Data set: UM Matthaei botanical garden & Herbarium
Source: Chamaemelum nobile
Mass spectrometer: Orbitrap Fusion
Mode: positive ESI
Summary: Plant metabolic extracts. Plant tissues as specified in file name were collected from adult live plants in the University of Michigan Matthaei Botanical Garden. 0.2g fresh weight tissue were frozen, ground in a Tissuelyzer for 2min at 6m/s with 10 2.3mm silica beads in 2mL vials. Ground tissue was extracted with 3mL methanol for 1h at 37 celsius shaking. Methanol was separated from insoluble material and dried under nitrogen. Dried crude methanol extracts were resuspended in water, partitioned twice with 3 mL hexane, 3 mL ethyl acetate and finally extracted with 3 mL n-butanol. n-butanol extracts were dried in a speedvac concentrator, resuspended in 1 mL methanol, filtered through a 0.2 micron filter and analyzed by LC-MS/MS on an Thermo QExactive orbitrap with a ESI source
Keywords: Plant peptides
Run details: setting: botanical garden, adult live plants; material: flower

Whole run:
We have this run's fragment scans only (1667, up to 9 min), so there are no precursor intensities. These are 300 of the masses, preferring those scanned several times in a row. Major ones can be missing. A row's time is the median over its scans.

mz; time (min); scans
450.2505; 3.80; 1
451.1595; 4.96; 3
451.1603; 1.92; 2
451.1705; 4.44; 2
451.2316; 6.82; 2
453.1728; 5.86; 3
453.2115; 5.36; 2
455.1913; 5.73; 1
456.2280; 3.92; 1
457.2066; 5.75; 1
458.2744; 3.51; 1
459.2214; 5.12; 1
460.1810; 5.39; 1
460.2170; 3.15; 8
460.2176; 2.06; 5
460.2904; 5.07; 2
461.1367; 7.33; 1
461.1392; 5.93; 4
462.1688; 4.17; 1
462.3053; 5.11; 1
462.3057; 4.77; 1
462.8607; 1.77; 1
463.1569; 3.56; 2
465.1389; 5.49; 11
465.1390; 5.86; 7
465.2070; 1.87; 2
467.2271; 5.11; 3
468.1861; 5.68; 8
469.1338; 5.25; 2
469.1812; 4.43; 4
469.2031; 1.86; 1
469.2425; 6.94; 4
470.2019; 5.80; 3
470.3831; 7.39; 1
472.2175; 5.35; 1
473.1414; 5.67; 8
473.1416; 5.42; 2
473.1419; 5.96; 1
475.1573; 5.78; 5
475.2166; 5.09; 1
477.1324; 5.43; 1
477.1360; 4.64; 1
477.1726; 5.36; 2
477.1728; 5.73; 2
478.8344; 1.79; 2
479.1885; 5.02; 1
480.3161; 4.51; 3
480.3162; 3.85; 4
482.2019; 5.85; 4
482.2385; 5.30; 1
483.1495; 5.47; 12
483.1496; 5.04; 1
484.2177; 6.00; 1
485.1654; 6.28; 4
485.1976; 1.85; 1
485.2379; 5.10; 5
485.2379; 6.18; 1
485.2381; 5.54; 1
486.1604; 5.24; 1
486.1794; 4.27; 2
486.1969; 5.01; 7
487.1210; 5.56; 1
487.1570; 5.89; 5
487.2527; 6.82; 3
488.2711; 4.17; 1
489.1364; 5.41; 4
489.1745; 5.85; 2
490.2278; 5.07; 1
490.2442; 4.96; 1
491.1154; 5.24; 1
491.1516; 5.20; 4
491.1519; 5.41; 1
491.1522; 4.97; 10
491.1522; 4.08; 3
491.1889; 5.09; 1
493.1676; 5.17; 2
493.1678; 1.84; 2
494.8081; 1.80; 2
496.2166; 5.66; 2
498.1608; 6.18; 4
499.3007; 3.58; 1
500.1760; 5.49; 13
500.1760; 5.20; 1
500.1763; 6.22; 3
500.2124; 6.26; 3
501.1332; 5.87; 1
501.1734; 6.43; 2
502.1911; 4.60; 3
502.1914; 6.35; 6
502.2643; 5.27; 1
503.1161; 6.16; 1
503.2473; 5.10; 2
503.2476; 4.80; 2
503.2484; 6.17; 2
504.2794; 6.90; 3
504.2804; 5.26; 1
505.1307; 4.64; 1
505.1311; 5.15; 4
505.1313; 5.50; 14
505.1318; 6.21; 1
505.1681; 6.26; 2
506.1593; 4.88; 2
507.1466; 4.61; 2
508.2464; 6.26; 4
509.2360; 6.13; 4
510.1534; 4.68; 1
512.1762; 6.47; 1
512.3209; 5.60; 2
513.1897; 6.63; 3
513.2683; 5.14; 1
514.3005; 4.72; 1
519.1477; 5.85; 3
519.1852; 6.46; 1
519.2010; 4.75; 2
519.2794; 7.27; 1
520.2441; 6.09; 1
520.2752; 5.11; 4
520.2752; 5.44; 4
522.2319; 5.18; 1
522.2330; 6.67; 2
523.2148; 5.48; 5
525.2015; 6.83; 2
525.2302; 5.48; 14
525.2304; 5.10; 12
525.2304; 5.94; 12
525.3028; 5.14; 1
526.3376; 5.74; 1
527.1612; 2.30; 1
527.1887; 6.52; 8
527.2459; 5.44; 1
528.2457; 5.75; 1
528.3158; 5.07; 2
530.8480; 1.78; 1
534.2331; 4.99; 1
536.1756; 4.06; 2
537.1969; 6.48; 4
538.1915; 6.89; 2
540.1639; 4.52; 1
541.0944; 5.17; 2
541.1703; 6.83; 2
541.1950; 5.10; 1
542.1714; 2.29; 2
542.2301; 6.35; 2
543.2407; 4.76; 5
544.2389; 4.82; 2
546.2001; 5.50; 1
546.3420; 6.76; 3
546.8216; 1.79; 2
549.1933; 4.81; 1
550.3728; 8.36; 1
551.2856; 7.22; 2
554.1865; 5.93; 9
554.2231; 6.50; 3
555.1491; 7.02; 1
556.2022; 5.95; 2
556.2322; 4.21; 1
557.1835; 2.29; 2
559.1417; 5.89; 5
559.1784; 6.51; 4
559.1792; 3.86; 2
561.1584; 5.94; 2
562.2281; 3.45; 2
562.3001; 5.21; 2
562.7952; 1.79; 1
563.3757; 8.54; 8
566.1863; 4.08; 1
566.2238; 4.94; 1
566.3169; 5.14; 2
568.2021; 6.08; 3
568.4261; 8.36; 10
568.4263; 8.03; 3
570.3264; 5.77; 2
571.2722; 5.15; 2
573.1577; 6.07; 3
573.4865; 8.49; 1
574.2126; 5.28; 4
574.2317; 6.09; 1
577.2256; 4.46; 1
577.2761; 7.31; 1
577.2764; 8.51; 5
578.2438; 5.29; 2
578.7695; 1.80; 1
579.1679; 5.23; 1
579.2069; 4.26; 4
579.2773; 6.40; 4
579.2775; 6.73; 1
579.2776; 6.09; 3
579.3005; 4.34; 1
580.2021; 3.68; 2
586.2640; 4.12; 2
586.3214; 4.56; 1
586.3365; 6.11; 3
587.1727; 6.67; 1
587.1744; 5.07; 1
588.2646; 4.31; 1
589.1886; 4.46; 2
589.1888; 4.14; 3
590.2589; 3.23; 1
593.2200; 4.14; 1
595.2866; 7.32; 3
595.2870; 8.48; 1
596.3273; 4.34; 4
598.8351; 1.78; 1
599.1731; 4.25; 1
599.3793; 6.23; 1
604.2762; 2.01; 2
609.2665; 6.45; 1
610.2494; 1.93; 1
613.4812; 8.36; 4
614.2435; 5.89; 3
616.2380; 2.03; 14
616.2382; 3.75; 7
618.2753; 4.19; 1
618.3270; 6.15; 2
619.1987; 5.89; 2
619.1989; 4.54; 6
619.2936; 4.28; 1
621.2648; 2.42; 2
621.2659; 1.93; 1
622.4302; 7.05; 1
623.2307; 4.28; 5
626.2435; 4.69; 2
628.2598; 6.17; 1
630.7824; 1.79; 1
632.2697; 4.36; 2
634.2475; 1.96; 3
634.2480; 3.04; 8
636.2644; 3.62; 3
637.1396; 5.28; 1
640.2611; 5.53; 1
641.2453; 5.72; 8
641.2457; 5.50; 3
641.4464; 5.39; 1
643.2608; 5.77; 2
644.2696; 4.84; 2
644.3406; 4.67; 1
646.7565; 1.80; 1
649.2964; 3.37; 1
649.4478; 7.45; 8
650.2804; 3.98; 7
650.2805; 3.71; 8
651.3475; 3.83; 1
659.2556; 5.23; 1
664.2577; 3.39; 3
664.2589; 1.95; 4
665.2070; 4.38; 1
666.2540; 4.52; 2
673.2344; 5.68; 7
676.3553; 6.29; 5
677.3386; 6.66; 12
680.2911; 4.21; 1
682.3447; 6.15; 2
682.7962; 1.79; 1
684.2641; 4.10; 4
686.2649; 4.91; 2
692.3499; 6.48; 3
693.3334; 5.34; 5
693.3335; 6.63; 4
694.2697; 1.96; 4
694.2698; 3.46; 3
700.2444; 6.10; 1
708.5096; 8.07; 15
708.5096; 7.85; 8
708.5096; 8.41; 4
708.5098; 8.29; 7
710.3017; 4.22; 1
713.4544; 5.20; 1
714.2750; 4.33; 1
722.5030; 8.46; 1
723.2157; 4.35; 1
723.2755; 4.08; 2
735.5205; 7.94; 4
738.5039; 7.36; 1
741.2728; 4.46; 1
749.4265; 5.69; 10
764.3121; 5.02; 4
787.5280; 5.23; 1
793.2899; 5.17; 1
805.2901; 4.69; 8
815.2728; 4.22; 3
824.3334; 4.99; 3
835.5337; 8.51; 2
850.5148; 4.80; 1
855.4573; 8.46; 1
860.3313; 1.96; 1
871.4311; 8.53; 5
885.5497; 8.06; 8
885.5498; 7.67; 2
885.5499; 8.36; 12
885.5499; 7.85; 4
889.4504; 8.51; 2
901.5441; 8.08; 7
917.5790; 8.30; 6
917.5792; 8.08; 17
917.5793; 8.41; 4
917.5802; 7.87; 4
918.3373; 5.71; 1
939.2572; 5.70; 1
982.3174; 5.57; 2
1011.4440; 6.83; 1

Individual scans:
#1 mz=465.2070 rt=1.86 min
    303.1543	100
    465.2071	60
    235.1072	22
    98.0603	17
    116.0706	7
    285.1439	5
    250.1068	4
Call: Tentatively COC1=C(NC(CCC(N)=O)COC2OC(CO)C(O)C(O)C2O)CC(O)(CO)CC1=O or a related isomer (C19H32N2O11, [M+H]+). Confidence 0.51.
Peaks: 465.2071 = precursor; 303.1543 = C13H23N2O6+; 285.1439 = C13H21N2O5+; 250.1068 = C13H16NO4+; 235.1072 = C12H15N2O3+; 116.0706 = C5H10NO2+; 98.0603 = C5H8NO+
Ranked candidates for C19H32N2O11 [M+H]+: COC1=C(NC(CCC(N)=O)COC2OC(CO)C(O)C(O)C2O)CC(O)(CO)CC1=O 0.38; COC1=C(NC(CCC(N)=O)COC2C(CO)OC(O)C(O)C2O)CC(O)(CO)CC1=O 0.18; COC1=C(NC(CO)CCC(N)=O)CC(CO)(OC2C(CO)OC(O)C(O)C2O)CC1=O 0.03; none of these 0.41

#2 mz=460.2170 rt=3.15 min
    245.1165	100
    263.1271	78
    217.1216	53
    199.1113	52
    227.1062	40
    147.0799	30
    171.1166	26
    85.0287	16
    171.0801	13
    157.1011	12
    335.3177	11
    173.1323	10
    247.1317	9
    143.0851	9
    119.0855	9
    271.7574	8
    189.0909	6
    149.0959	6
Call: Likely formula C21H30O10 ([M+NH4]+, ion C21H34NO10+). Confidence 0.98.
Peaks: 263.1271 = C15H19O4+; 245.1165 = C15H17O3+; 227.1062 = C15H15O2+; 217.1216 = C14H17O2+; 199.1113 = C14H15O+; 189.0909 = C12H13O2+; 173.1323 = C13H17+; 171.1166 = C13H15+; 171.0801 = C12H11O+; 157.1011 = C12H13+; 149.0959 = C10H13O+; 147.0799 = C10H11O+; 143.0851 = C11H11+; 119.0855 = C9H11+; 85.0287 = C4H5O2+

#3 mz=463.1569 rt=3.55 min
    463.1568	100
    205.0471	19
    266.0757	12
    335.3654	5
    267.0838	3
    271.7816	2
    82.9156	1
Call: [M+Na]+ of C21H28O10; best candidate, uncertain: COc1cc(C(O)C(CO)Oc2c(OC)cc(C(O)C(O)CO)cc2OC)ccc1O. Confidence 0.59.
Peaks: 463.1568 = precursor; 267.0838 = C11H16NaO6+; 266.0757 = C11H15NaO6+•; 205.0471 = C9H10NaO4+
Ranked candidates for C21H28O10 [M+Na]+: COc1cc(C(O)C(CO)Oc2c(OC)cc(C(O)C(O)CO)cc2OC)ccc1O 0.59; none of these 0.41

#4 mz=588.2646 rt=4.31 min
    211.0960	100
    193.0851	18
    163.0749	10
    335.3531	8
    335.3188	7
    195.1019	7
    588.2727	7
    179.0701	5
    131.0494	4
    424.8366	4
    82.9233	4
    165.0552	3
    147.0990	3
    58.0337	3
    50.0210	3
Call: Tentatively COc1cc(C(O)C(CO)Oc2c(OC)cc(CCCO)cc2OC)ccc1OC1OC(CO)C(O)C(O)C1O or a related isomer (C27H38O13, [M+NH4]+). Confidence 0.51. Class: Lignan glycosides.
Peaks: 588.2727 = precursor; 211.0960 = C11H15O4+; 195.1019 = C11H15O3+; 193.0851 = C11H13O3+; 179.0701 = C10H11O3+; 163.0749 = C10H11O2+; 131.0494 = C9H7O+

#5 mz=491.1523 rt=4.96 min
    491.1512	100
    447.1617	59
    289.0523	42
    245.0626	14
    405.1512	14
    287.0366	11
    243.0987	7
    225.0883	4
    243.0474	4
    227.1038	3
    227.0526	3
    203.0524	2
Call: Likely formula C22H28O11 ([M+Na]+, ion C22H28NaO11+). Confidence 0.98.
Peaks: 491.1512 = precursor; 447.1617 = C21H28NaO9+ (loss of CO2); 405.1512 = C19H26NaO8+ (loss of C3H2O3); 289.0523 = C9H14NaO9+; 287.0366 = C9H12NaO9+; 245.0626 = C8H14NaO7+; 243.0987 = C13H16NaO3+; 243.0474 = C8H12NaO7+; 227.1038 = C13H16NaO2+; 227.0526 = C8H12NaO6+; 225.0883 = C13H14NaO2+

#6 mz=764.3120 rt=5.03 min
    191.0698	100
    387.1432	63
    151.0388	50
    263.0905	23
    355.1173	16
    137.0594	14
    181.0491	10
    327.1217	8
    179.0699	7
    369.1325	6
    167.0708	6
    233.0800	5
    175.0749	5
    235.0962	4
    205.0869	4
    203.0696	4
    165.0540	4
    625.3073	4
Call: Tentatively COc1cc(C2OC(c3cc(OC)c(OC(CO)C(O)c4ccc(OC5OC(CO)C(O)C(O)C5O)c(OC)c4)c(OC)c3)C3COCC23)ccc1O or a related isomer (C37H46O16, [M+NH4]+). Confidence 0.52. Class: Lignan glycosides.
Peaks: 387.1432 = C21H23O7+; 369.1325 = C21H21O6+; 355.1173 = C20H19O6+; 327.1217 = C19H19O5+; 263.0905 = C14H15O5+; 235.0962 = C13H15O4+; 233.0800 = C13H13O4+; 205.0869 = C12H13O3+; 203.0696 = C12H11O3+; 191.0698 = C11H11O3+; 181.0491 = C9H9O4+; 179.0699 = C10H11O3+; 175.0749 = C11H11O2+; 167.0708 = C9H11O3+; 151.0388 = C8H7O3+; 137.0594 = C8H9O2+

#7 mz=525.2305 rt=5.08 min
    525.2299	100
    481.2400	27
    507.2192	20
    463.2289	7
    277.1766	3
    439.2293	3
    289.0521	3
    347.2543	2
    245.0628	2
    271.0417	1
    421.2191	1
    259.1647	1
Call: Likely formula C24H38O11 ([M+Na]+, ion C24H38NaO11+). Confidence 0.95.
Peaks: 525.2299 = precursor; 507.2192 = C24H36NaO10+ (loss of H2O); 481.2400 = C23H38NaO9+ (loss of CO2); 463.2289 = C23H36NaO8+ (loss of CH2O3); 439.2293 = C21H36NaO8+ (loss of C3H2O3); 421.2191 = C21H34NaO7+; 347.2543 = C20H36NaO3+; 289.0521 = C9H14NaO9+; 277.1766 = C15H26NaO3+; 271.0417 = C9H12NaO8+; 245.0628 = C8H14NaO7+

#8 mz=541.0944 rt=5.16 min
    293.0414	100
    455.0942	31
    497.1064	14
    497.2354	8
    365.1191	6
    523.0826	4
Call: Likely O=C(O)CC(=O)OCC1OC(Oc2cc(O)c3c(=O)cc(-c4ccc(O)cc4)oc3c2)C(O)C(O)C1O or a close isomer (C24H22O13, [M+Na]+). Confidence 0.82.
Peaks: 523.0826 = C24H20NaO12+ (loss of H2O); 497.1064 = C23H22NaO11+ (loss of CO2); 455.0942 = C21H20NaO10+ (loss of C3H2O3); 293.0414 = C15H10NaO5+
Ranked candidates for C24H22O13 [M+Na]+: O=C(O)CC(=O)OCC1OC(Oc2cc(O)c3c(=O)cc(-c4ccc(O)cc4)oc3c2)C(O)C(O)C1O 0.16; Malonylgenistin, O=C(O)CC(=O)OCC1OC(Oc2cc(O)c3c(=O)c(-c4ccc(O)cc4)coc3c2)C(O)C(O)C1O 0.06; none of these 0.78

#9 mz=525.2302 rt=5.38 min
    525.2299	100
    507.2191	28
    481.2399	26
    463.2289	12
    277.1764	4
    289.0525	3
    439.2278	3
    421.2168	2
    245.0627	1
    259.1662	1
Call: Likely formula C24H38O11 ([M+Na]+, ion C24H38NaO11+). Confidence 0.95.
Peaks: 525.2299 = precursor; 507.2191 = C24H36NaO10+ (loss of H2O); 481.2399 = C23H38NaO9+ (loss of CO2); 463.2289 = C23H36NaO8+ (loss of CH2O3); 289.0525 = C9H14NaO9+; 277.1764 = C15H26NaO3+; 245.0627 = C8H14NaO7+

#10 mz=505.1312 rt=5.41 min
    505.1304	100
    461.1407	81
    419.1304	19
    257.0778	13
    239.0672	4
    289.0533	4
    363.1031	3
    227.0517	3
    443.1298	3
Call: Likely formula C22H26O12 ([M+Na]+, ion C22H26NaO12+). Confidence 0.99.
Peaks: 505.1304 = precursor; 461.1407 = C21H26NaO10+ (loss of CO2); 419.1304 = C19H24NaO9+ (loss of C3H2O3); 289.0533 = C9H14NaO9+; 257.0778 = C13H14NaO4+; 239.0672 = C13H12NaO3+

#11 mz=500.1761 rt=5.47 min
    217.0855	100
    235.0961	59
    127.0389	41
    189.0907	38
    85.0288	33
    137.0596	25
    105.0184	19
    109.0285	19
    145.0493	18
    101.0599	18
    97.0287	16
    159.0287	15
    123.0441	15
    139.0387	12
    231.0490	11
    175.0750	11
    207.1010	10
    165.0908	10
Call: Elutes with scan 10, and together they fit one molecule, C22H26O12, as [M+Na]+ there and [M+NH4]+ here. So this ion is probably C22H30NO12+.
Peaks: 235.0961 = C13H15O4+; 231.0490 = C9H11O7+; 217.0855 = C13H13O3+; 207.1010 = C12H15O3+; 189.0907 = C12H13O2+; 175.0750 = C11H11O2+; 165.0908 = C10H13O2+; 159.0287 = C6H7O5+; 145.0493 = C6H9O4+; 139.0387 = C7H7O3+; 137.0596 = C8H9O2+; 127.0389 = C6H7O3+; 123.0441 = C7H7O2+; 109.0285 = C6H5O2+; 105.0184 = C3H5O4+; 101.0599 = C5H9O2+; 97.0287 = C5H5O2+; 85.0288 = C4H5O2+

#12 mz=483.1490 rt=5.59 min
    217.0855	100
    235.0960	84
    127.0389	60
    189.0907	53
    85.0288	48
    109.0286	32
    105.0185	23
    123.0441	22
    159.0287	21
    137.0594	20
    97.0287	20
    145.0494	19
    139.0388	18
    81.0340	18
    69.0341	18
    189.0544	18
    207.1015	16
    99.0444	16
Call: Comes out with scan 10, and the two masses fit one molecule, C22H26O12, as [M+Na]+ there and [M+H]+ here. The ion is then C22H27O12+.
Peaks: 235.0960 = C13H15O4+; 217.0855 = C13H13O3+; 207.1015 = C12H15O3+; 189.0907 = C12H13O2+; 189.0544 = C11H9O3+; 159.0287 = C6H7O5+; 145.0494 = C6H9O4+; 139.0388 = C7H7O3+; 137.0594 = C8H9O2+; 127.0389 = C6H7O3+; 123.0441 = C7H7O2+; 109.0286 = C6H5O2+; 105.0185 = C3H5O4+; 99.0444 = C5H7O2+; 97.0287 = C5H5O2+; 85.0288 = C4H5O2+; 81.0340 = C5H5O+; 69.0341 = C4H5O+

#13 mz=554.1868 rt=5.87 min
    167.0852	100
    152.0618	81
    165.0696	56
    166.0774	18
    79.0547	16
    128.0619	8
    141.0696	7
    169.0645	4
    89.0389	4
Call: Likely formula C25H28O13 ([M+NH4]+, ion C25H32NO13+). Another ion of the same compound would help confirm this. Confidence 0.88.
Peaks: 169.0645 = C12H9O+; 167.0852 = C13H11+; 166.0774 = C13H10+•; 165.0696 = C13H9+; 152.0618 = C12H8+•; 141.0696 = C11H9+; 79.0547 = C6H7+

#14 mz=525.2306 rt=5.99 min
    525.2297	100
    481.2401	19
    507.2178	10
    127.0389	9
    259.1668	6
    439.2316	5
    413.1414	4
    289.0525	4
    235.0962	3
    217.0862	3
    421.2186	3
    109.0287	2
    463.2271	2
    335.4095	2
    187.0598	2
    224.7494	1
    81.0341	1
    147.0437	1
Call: Likely formula C24H38O11 ([M+Na]+, ion C24H38NaO11+). Confidence 0.95.
Peaks: 525.2297 = precursor; 481.2401 = C23H38NaO9+ (loss of CO2); 439.2316 = C21H36NaO8+ (loss of C3H2O3); 421.2186 = C21H34NaO7+; 413.1414 = C17H26NaO10+; 289.0525 = C9H14NaO9+; 259.1668 = C15H24NaO2+; 235.0962 = C13H15O4+; 217.0862 = C13H13O3+; 187.0598 = C8H11O5+; 147.0437 = C9H7O2+; 127.0389 = C6H7O3+; 109.0287 = C6H5O2+; 81.0341 = C5H5O+

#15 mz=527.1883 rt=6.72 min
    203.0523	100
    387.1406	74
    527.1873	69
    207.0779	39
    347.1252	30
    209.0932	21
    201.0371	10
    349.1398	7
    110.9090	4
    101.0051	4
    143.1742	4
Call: Likely formula C26H32O10 ([M+Na]+, ion C26H32NaO10+). Confidence 0.93.
Peaks: 527.1873 = precursor; 387.1406 = C19H24NaO7+; 349.1398 = C20H22NaO4+; 347.1252 = C20H20NaO4+; 209.0932 = C13H14NaO+; 207.0779 = C13H12NaO+; 203.0523 = C6H12NaO6+; 201.0371 = C6H10NaO6+

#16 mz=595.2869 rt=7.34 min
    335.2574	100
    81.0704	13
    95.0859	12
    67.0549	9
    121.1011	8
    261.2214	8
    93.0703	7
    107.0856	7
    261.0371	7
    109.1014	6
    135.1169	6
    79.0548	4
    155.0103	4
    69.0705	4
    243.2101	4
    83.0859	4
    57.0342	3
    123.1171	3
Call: Likely the lipid LPI 18:3 (C27H47O12P, [M+H]+). Confidence 0.71.
Peaks: 335.2574 = C21H35O3+; 261.2214 = C18H29O+; 261.0371 = C6H14O9P+; 135.1169 = C10H15+; 121.1011 = C9H13+; 109.1014 = C8H13+; 107.0856 = C8H11+; 95.0859 = C7H11+; 93.0703 = C7H9+; 81.0704 = C6H9+; 79.0548 = C6H7+; 67.0549 = C5H7+

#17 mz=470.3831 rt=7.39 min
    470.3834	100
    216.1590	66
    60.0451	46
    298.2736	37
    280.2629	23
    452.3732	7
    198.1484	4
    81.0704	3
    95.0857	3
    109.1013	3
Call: A weak lead: Cer 27:2;O4, C27H51NO5, [M+H]+. Confidence 0.58.
Peaks: 470.3834 = precursor; 452.3732 = C27H50NO4+ (loss of H2O); 298.2736 = C18H36NO2+; 280.2629 = C18H34NO+; 216.1590 = C11H22NO3+; 198.1484 = C11H20NO2+; 109.1013 = C8H13+; 95.0857 = C7H11+; 81.0704 = C6H9+; 60.0451 = C2H6NO+

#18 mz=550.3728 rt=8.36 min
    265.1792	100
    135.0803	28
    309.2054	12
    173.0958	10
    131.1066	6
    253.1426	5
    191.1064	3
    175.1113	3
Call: [M+NH4]+ of C31H48O7; best candidate, uncertain: CCCCOCCOCC(O)COc1ccc(C(C)(C)c2ccc(OCC(O)COCCCC)cc2)cc1. Confidence 0.65. Class: Benzene and substituted derivatives.
Peaks: 309.2054 = C18H29O4+; 265.1792 = C16H25O3+; 253.1426 = C14H21O4+; 173.0958 = C12H13O+; 135.0803 = C9H11O+; 131.1066 = C7H15O2+
Ranked candidates for C31H48O7 [M+NH4]+: CCCCOCCOCC(O)COc1ccc(C(C)(C)c2ccc(OCC(O)COCCCC)cc2)cc1 0.65; CC(C)COCCOCC(O)COc1ccc(C(C)(C)c2ccc(OCC(O)COCC(C)C)cc2)cc1 (in silico) 0.03; none of these 0.32

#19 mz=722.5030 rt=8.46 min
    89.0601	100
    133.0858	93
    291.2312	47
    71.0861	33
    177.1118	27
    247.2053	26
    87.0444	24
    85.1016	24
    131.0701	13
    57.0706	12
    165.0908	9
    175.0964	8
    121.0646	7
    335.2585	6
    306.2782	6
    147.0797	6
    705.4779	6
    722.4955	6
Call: Tentatively CCCCCCCCCc1ccc(OCCOCCOCCOCCOCCOCCOCCOCCOCCOCCOCCO)cc1 or a related isomer (C37H68O12, [M+NH4]+). Confidence 0.52. Class: Phenol ethers.
Peaks: 705.4779 = C37H69O12+ (loss of NH3); 335.2585 = C21H35O3+; 306.2782 = C20H36NO+; 291.2312 = C19H31O2+; 247.2053 = C17H27O+; 177.1118 = C8H17O4+; 175.0964 = C8H15O4+; 165.0908 = C10H13O2+; 147.0797 = C10H11O+; 133.0858 = C6H13O3+; 131.0701 = C6H11O3+; 121.0646 = C8H9O+; 89.0601 = C4H9O2+; 87.0444 = C4H7O2+; 85.1016 = C6H13+; 71.0861 = C5H11+; 57.0706 = C4H9+
Ranked candidates for C37H68O12 [M+NH4]+: CCCCCCCCCc1ccc(OCCOCCOCCOCCOCCOCCOCCOCCOCCOCCOCCO)cc1 0.37; CCCCCCC(C)(C)c1ccc(OCCOCCOCCOCCOCCOCCOCCOCCOCCOCCOCCO)cc1 0.11; CCC(C)CCC(CC)c1ccc(OCCOCCOCCOCCOCCOCCOCCOCCOCCOCCOCCO)cc1 0.06; none of these 0.46

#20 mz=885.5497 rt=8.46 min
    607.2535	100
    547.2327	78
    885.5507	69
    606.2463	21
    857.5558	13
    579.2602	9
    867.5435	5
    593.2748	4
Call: Tentatively Pheophytin-b, C=Cc1c(C)c2cc3nc(c4c5[nH]c(cc6nc(cc1[nH]2)C(C=O)=C6CC)c(C)c5C(=O)C4C(=O)OC)C(CCC(=O)OCC=C(C)CCCC(C)CCCC(C)CCCC(C)C)C3C or a related isomer (C55H72N4O6, [M+H]+). Confidence 0.66. Class: Tetrapyrroles and derivatives.
Peaks: 885.5507 = precursor; 867.5435 = C55H71N4O5+ (loss of H2O); 857.5558 = C54H73N4O5+ (loss of CO); 607.2535 = C35H35N4O6+; 606.2463 = C35H34N4O6+•; 593.2748 = C35H37N4O5+; 579.2602 = C34H35N4O5+; 547.2327 = C33H31N4O4+

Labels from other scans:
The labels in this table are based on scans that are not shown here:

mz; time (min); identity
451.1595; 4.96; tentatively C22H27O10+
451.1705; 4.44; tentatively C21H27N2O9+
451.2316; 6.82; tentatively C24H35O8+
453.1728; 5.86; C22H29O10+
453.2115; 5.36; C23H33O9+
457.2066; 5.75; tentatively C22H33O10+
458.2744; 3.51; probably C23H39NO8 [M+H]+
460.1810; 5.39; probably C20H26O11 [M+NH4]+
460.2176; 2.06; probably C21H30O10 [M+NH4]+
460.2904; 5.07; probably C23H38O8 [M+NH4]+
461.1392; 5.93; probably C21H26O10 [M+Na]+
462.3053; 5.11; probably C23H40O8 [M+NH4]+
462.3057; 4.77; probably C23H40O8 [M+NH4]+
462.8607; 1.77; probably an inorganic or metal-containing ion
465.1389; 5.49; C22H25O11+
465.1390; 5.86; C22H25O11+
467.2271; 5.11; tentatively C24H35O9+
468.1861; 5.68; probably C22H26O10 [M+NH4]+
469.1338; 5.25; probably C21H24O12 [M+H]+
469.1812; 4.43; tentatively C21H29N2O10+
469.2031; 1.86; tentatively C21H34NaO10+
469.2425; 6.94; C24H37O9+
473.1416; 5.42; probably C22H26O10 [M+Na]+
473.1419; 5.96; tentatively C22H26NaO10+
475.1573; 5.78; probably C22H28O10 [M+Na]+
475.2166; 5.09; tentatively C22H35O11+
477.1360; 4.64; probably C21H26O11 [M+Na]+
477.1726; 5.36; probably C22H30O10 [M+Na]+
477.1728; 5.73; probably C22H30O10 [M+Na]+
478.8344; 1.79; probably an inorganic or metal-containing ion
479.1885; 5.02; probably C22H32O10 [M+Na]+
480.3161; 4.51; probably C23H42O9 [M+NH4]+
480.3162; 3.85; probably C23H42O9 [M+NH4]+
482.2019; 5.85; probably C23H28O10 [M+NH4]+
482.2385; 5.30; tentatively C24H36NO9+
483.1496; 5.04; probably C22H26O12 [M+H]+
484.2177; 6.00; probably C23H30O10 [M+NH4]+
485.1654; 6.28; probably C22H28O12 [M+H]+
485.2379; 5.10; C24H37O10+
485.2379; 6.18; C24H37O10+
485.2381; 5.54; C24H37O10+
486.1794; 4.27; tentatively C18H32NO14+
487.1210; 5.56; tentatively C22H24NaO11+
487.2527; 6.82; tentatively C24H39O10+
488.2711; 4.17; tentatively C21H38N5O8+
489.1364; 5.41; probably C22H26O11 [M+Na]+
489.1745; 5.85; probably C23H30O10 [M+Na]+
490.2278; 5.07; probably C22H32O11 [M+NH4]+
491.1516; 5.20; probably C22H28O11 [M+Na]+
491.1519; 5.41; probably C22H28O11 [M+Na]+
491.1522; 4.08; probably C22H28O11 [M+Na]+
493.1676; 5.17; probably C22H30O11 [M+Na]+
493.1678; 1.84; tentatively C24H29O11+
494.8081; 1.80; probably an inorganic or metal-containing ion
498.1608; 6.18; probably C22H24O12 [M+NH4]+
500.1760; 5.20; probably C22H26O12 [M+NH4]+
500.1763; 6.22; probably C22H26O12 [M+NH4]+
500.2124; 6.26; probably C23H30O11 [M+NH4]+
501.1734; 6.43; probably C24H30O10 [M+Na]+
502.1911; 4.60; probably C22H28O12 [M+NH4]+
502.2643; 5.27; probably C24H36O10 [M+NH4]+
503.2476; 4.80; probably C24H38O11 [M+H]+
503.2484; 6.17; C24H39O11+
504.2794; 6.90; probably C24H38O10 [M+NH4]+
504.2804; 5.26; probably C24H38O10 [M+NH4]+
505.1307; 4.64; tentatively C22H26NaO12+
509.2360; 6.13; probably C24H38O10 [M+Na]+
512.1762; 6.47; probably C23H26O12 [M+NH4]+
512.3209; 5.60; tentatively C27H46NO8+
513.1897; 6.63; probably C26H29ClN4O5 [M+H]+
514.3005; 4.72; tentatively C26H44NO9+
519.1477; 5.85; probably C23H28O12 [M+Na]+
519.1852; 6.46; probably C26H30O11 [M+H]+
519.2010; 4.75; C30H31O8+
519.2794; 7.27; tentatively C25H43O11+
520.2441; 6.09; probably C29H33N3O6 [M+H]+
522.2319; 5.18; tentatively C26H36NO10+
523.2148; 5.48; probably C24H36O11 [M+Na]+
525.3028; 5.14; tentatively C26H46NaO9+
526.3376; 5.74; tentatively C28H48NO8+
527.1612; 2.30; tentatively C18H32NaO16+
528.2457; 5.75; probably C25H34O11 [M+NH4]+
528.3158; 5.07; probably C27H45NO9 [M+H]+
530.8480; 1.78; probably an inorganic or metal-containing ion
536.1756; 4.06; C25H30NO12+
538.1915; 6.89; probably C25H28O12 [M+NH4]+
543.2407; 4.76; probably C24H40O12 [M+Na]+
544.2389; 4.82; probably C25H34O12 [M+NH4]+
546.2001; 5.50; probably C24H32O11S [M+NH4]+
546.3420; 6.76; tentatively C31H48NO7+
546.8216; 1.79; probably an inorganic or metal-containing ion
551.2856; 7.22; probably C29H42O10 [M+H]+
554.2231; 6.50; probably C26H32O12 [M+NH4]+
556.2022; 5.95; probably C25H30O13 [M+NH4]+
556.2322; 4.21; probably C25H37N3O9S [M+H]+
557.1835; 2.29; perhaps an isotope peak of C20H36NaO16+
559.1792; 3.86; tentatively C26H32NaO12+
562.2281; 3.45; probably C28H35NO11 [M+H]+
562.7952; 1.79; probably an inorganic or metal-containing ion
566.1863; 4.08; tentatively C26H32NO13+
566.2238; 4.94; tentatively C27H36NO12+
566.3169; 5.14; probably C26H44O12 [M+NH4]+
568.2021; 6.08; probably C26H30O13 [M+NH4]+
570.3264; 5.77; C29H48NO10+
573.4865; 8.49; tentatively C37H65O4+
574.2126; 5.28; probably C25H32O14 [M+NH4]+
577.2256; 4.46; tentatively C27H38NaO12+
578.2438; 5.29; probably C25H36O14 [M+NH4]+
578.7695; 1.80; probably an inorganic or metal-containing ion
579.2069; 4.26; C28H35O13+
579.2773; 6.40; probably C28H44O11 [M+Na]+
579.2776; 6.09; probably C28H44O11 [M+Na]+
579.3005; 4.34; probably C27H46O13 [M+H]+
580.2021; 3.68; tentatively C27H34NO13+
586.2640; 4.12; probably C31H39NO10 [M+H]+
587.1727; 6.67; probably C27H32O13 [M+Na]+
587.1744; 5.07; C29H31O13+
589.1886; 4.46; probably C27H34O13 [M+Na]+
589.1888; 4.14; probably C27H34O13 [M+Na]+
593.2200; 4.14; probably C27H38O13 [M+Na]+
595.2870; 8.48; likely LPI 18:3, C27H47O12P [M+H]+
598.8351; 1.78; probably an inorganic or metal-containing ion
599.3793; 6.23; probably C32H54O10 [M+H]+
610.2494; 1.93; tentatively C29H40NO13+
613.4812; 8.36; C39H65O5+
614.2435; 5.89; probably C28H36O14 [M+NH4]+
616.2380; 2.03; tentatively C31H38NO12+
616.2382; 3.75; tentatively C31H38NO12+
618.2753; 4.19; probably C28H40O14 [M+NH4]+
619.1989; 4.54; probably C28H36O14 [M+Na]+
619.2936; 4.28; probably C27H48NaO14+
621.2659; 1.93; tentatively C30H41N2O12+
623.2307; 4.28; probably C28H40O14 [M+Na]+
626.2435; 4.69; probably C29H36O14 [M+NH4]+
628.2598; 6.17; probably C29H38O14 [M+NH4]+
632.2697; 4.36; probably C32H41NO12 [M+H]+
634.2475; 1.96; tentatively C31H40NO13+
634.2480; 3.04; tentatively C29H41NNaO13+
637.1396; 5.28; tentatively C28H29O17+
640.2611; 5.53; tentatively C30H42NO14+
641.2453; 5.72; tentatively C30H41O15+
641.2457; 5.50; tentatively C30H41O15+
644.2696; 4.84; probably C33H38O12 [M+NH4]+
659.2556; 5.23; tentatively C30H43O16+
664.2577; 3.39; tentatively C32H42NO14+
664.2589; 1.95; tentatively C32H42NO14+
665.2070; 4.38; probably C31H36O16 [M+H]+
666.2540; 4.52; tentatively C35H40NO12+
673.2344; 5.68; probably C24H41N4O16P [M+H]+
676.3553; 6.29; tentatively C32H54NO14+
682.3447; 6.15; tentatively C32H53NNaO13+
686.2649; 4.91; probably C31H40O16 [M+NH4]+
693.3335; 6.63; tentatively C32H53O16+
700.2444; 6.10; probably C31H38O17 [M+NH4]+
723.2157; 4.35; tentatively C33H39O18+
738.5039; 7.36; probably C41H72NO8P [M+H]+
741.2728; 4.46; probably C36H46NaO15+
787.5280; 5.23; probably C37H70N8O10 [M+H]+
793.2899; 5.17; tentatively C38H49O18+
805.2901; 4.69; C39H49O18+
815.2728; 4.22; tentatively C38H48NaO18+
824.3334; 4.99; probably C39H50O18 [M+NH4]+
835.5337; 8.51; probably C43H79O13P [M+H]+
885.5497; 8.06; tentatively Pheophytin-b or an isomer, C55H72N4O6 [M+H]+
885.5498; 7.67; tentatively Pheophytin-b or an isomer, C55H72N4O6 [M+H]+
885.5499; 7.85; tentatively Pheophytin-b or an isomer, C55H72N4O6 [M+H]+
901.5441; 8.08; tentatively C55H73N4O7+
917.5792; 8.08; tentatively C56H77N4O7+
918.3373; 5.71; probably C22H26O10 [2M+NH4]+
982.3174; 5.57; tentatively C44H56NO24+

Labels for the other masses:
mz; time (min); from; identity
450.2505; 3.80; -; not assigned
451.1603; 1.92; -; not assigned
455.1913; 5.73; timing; probably [M+H]+ of the molecule that gives 477.1728 (C22H30O10)
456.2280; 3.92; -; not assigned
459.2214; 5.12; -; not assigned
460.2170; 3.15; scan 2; probably C21H30O10 [M+NH4]+
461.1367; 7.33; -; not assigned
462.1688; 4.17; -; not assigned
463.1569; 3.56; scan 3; tentatively COc1cc(C(O)C(CO)Oc2c(OC)cc(C(O)C(O)CO)cc2OC)ccc1O, C21H28O10 [M+Na]+
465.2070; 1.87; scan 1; tentatively COC1=C(NC(CCC(N)=O)COC2OC(CO)C(O)C(O)C2O)CC(O)(CO)CC1=O or an isomer, C19H32N2O11 [M+H]+
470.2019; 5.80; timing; probably [M+NH4]+ of the molecule that gives 475.1573 (C22H28O10)
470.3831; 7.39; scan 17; tentatively Cer 27:2;O4, C27H51NO5 [M+H]+
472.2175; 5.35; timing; probably [M+NH4]+ of the molecule that gives 477.1726 (C22H30O10)
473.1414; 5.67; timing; probably [M+Na]+ of the molecule that gives 468.1861 (C22H26O10)
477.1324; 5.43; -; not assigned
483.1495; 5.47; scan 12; probably C22H26O12 [M+H]+
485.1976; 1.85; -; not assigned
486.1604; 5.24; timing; probably [M+NH4]+ of the molecule that gives 469.1338 (C21H24O12)
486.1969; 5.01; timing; probably [M+NH4]+ of the molecule that gives 491.1522 (C22H28O11)
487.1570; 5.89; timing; probably [M+Na]+ of the molecule that gives 482.2019 (C23H28O10)
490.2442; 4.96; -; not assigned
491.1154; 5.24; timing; probably [M+Na]+ of the molecule that gives 469.1338 (C21H24O12)
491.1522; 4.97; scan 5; probably C22H28O11 [M+Na]+
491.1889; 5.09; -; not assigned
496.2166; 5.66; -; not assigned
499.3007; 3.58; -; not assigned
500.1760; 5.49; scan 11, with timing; probably [M+NH4]+ of the molecule that gives 483.1495 (C22H26O12)
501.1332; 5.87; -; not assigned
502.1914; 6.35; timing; probably [M+NH4]+ of the molecule that gives 485.1654 (C22H28O12)
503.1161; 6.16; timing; probably [M+Na]+ of the molecule that gives 498.1608 (C22H24O12)
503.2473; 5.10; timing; probably [M+H]+ of the molecule that gives 525.2304 (C24H38O11)
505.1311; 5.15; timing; probably [M+Na]+ of the molecule that gives 500.1760 (C22H26O12)
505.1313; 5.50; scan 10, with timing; probably [M+Na]+ of the molecule that gives 483.1495 (C22H26O12)
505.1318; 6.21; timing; probably [M+Na]+ of the molecule that gives 500.1763 (C22H26O12)
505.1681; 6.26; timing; probably [M+Na]+ of the molecule that gives 500.2124 (C23H30O11)
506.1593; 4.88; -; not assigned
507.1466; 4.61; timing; probably [M+Na]+ of the molecule that gives 502.1911 (C22H28O12)
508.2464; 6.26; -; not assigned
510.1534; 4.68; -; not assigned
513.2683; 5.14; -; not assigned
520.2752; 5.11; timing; probably [M+NH4]+ of the molecule that gives 525.2304 (C24H38O11)
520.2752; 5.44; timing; probably [M+NH4]+ of the molecule that gives 525.2302 (C24H38O11)
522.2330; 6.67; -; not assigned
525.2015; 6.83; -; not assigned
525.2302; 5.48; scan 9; probably C24H38O11 [M+Na]+
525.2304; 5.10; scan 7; probably C24H38O11 [M+Na]+
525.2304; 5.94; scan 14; probably C24H38O11 [M+Na]+
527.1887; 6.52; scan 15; probably C26H32O10 [M+Na]+
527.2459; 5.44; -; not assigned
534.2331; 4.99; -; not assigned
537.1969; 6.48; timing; probably [M+H]+ of the molecule that gives 554.2231 (C26H32O12)
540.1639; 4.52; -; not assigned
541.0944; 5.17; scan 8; likely O=C(O)CC(=O)OCC1OC(Oc2cc(O)c3c(=O)cc(-c4ccc(O)cc4)oc3c2)C(O)C(O)C1O or an isomer, C24H22O13 [M+Na]+
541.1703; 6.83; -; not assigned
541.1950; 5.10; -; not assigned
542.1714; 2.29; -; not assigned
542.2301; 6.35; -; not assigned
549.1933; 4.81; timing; probably [M+Na]+ of the molecule that gives 544.2389 (C25H34O12)
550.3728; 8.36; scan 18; tentatively CCCCOCCOCC(O)COc1ccc(C(C)(C)c2ccc(OCC(O)COCCCC)cc2)cc1, C31H48O7 [M+NH4]+, usually a lab contaminant
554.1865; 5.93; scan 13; probably C25H28O13 [M+NH4]+
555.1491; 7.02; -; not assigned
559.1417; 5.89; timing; probably [M+Na]+ of the molecule that gives 554.1865 (C25H28O13)
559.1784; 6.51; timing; probably [M+Na]+ of the molecule that gives 554.2231 (C26H32O12)
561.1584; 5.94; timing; probably [M+Na]+ of the molecule that gives 556.2022 (C25H30O13)
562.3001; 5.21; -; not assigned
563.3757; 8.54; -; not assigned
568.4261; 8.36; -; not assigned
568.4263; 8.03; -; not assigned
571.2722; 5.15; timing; probably [M+Na]+ of the molecule that gives 566.3169 (C26H44O12)
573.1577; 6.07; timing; probably [M+Na]+ of the molecule that gives 568.2021 (C26H30O13)
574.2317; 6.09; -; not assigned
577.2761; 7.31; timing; probably [M+H-H2O]+ of the molecule that gives 595.2866 (likely LPI 18:3)
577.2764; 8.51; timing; probably [M+H-H2O]+ of the molecule that gives 595.2870 (likely LPI 18:3)
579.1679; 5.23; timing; probably [M+Na]+ of the molecule that gives 574.2126 (C25H32O14)
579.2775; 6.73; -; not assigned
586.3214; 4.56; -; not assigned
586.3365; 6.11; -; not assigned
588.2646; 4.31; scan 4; tentatively COc1cc(C(O)C(CO)Oc2c(OC)cc(CCCO)cc2OC)ccc1OC1OC(CO)C(O)C(O)C1O or an isomer, C27H38O13 [M+NH4]+
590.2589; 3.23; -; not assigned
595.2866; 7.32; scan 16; likely LPI 18:3, C27H47O12P [M+H]+
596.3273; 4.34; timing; probably [M+NH4]+ of the molecule that gives 579.3005 (C27H46O13)
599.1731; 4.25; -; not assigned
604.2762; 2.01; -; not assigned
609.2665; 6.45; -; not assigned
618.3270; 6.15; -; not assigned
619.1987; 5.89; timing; probably [M+Na]+ of the molecule that gives 614.2435 (C28H36O14)
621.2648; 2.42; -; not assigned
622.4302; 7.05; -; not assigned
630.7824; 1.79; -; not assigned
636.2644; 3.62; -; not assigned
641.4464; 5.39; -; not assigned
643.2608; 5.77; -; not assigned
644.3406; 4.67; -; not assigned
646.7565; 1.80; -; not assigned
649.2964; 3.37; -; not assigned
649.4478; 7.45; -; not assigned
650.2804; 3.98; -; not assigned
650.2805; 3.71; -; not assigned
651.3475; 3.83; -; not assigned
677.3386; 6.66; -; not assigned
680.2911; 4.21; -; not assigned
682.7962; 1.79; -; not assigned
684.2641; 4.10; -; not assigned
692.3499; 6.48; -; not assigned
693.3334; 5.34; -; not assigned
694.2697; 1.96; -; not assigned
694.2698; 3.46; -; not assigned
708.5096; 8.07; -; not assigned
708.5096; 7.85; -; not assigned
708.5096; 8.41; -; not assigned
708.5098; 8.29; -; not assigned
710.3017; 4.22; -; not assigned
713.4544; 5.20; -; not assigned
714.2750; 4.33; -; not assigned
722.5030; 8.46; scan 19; tentatively CCCCCCCCCc1ccc(OCCOCCOCCOCCOCCOCCOCCOCCOCCOCCOCCO)cc1 or an isomer, C37H68O12 [M+NH4]+, usually a lab contaminant
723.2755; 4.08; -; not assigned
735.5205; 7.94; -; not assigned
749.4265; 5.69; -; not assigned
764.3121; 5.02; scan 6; tentatively COc1cc(C2OC(c3cc(OC)c(OC(CO)C(O)c4ccc(OC5OC(CO)C(O)C(O)C5O)c(OC)c4)c(OC)c3)C3COCC23)ccc1O or an isomer, C37H46O16 [M+NH4]+
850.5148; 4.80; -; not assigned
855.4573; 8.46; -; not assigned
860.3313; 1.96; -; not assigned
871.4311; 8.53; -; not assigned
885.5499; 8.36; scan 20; tentatively Pheophytin-b or an isomer, C55H72N4O6 [M+H]+
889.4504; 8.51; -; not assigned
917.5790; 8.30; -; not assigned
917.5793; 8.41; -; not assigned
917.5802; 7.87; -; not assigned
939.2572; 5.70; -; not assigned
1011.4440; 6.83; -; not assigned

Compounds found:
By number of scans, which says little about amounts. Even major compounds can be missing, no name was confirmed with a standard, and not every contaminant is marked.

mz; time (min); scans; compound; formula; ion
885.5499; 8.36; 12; tentatively Pheophytin-b or an isomer; C55H72N4O6; [M+H]+
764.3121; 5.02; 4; tentatively COc1cc(C2OC(c3cc(OC)c(OC(CO)C(O)c4ccc(OC5OC(CO)C(O)C(O)C5O)c(OC)c4)c(OC)c3)C3COCC23)ccc1O or an isomer; C37H46O16; [M+NH4]+
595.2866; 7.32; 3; likely LPI 18:3; C27H47O12P; [M+H]+
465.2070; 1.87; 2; tentatively COC1=C(NC(CCC(N)=O)COC2OC(CO)C(O)C(O)C2O)CC(O)(CO)CC1=O or an isomer; C19H32N2O11; [M+H]+
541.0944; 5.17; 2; likely O=C(O)CC(=O)OCC1OC(Oc2cc(O)c3c(=O)cc(-c4ccc(O)cc4)oc3c2)C(O)C(O)C1O or an isomer; C24H22O13; [M+Na]+
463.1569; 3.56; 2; tentatively COc1cc(C(O)C(CO)Oc2c(OC)cc(C(O)C(O)CO)cc2OC)ccc1O; C21H28O10; [M+Na]+
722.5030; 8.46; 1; tentatively CCCCCCCCCc1ccc(OCCOCCOCCOCCOCCOCCOCCOCCOCCOCCOCCO)cc1 or an isomer, usually a lab contaminant; C37H68O12; [M+NH4]+
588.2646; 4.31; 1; tentatively COc1cc(C(O)C(CO)Oc2c(OC)cc(CCCO)cc2OC)ccc1OC1OC(CO)C(O)C(O)C1O or an isomer; C27H38O13; [M+NH4]+
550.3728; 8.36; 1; tentatively CCCCOCCOCC(O)COc1ccc(C(C)(C)c2ccc(OCC(O)COCCCC)cc2)cc1, usually a lab contaminant; C31H48O7; [M+NH4]+
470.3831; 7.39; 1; tentatively Cer 27:2;O4; C27H51NO5; [M+H]+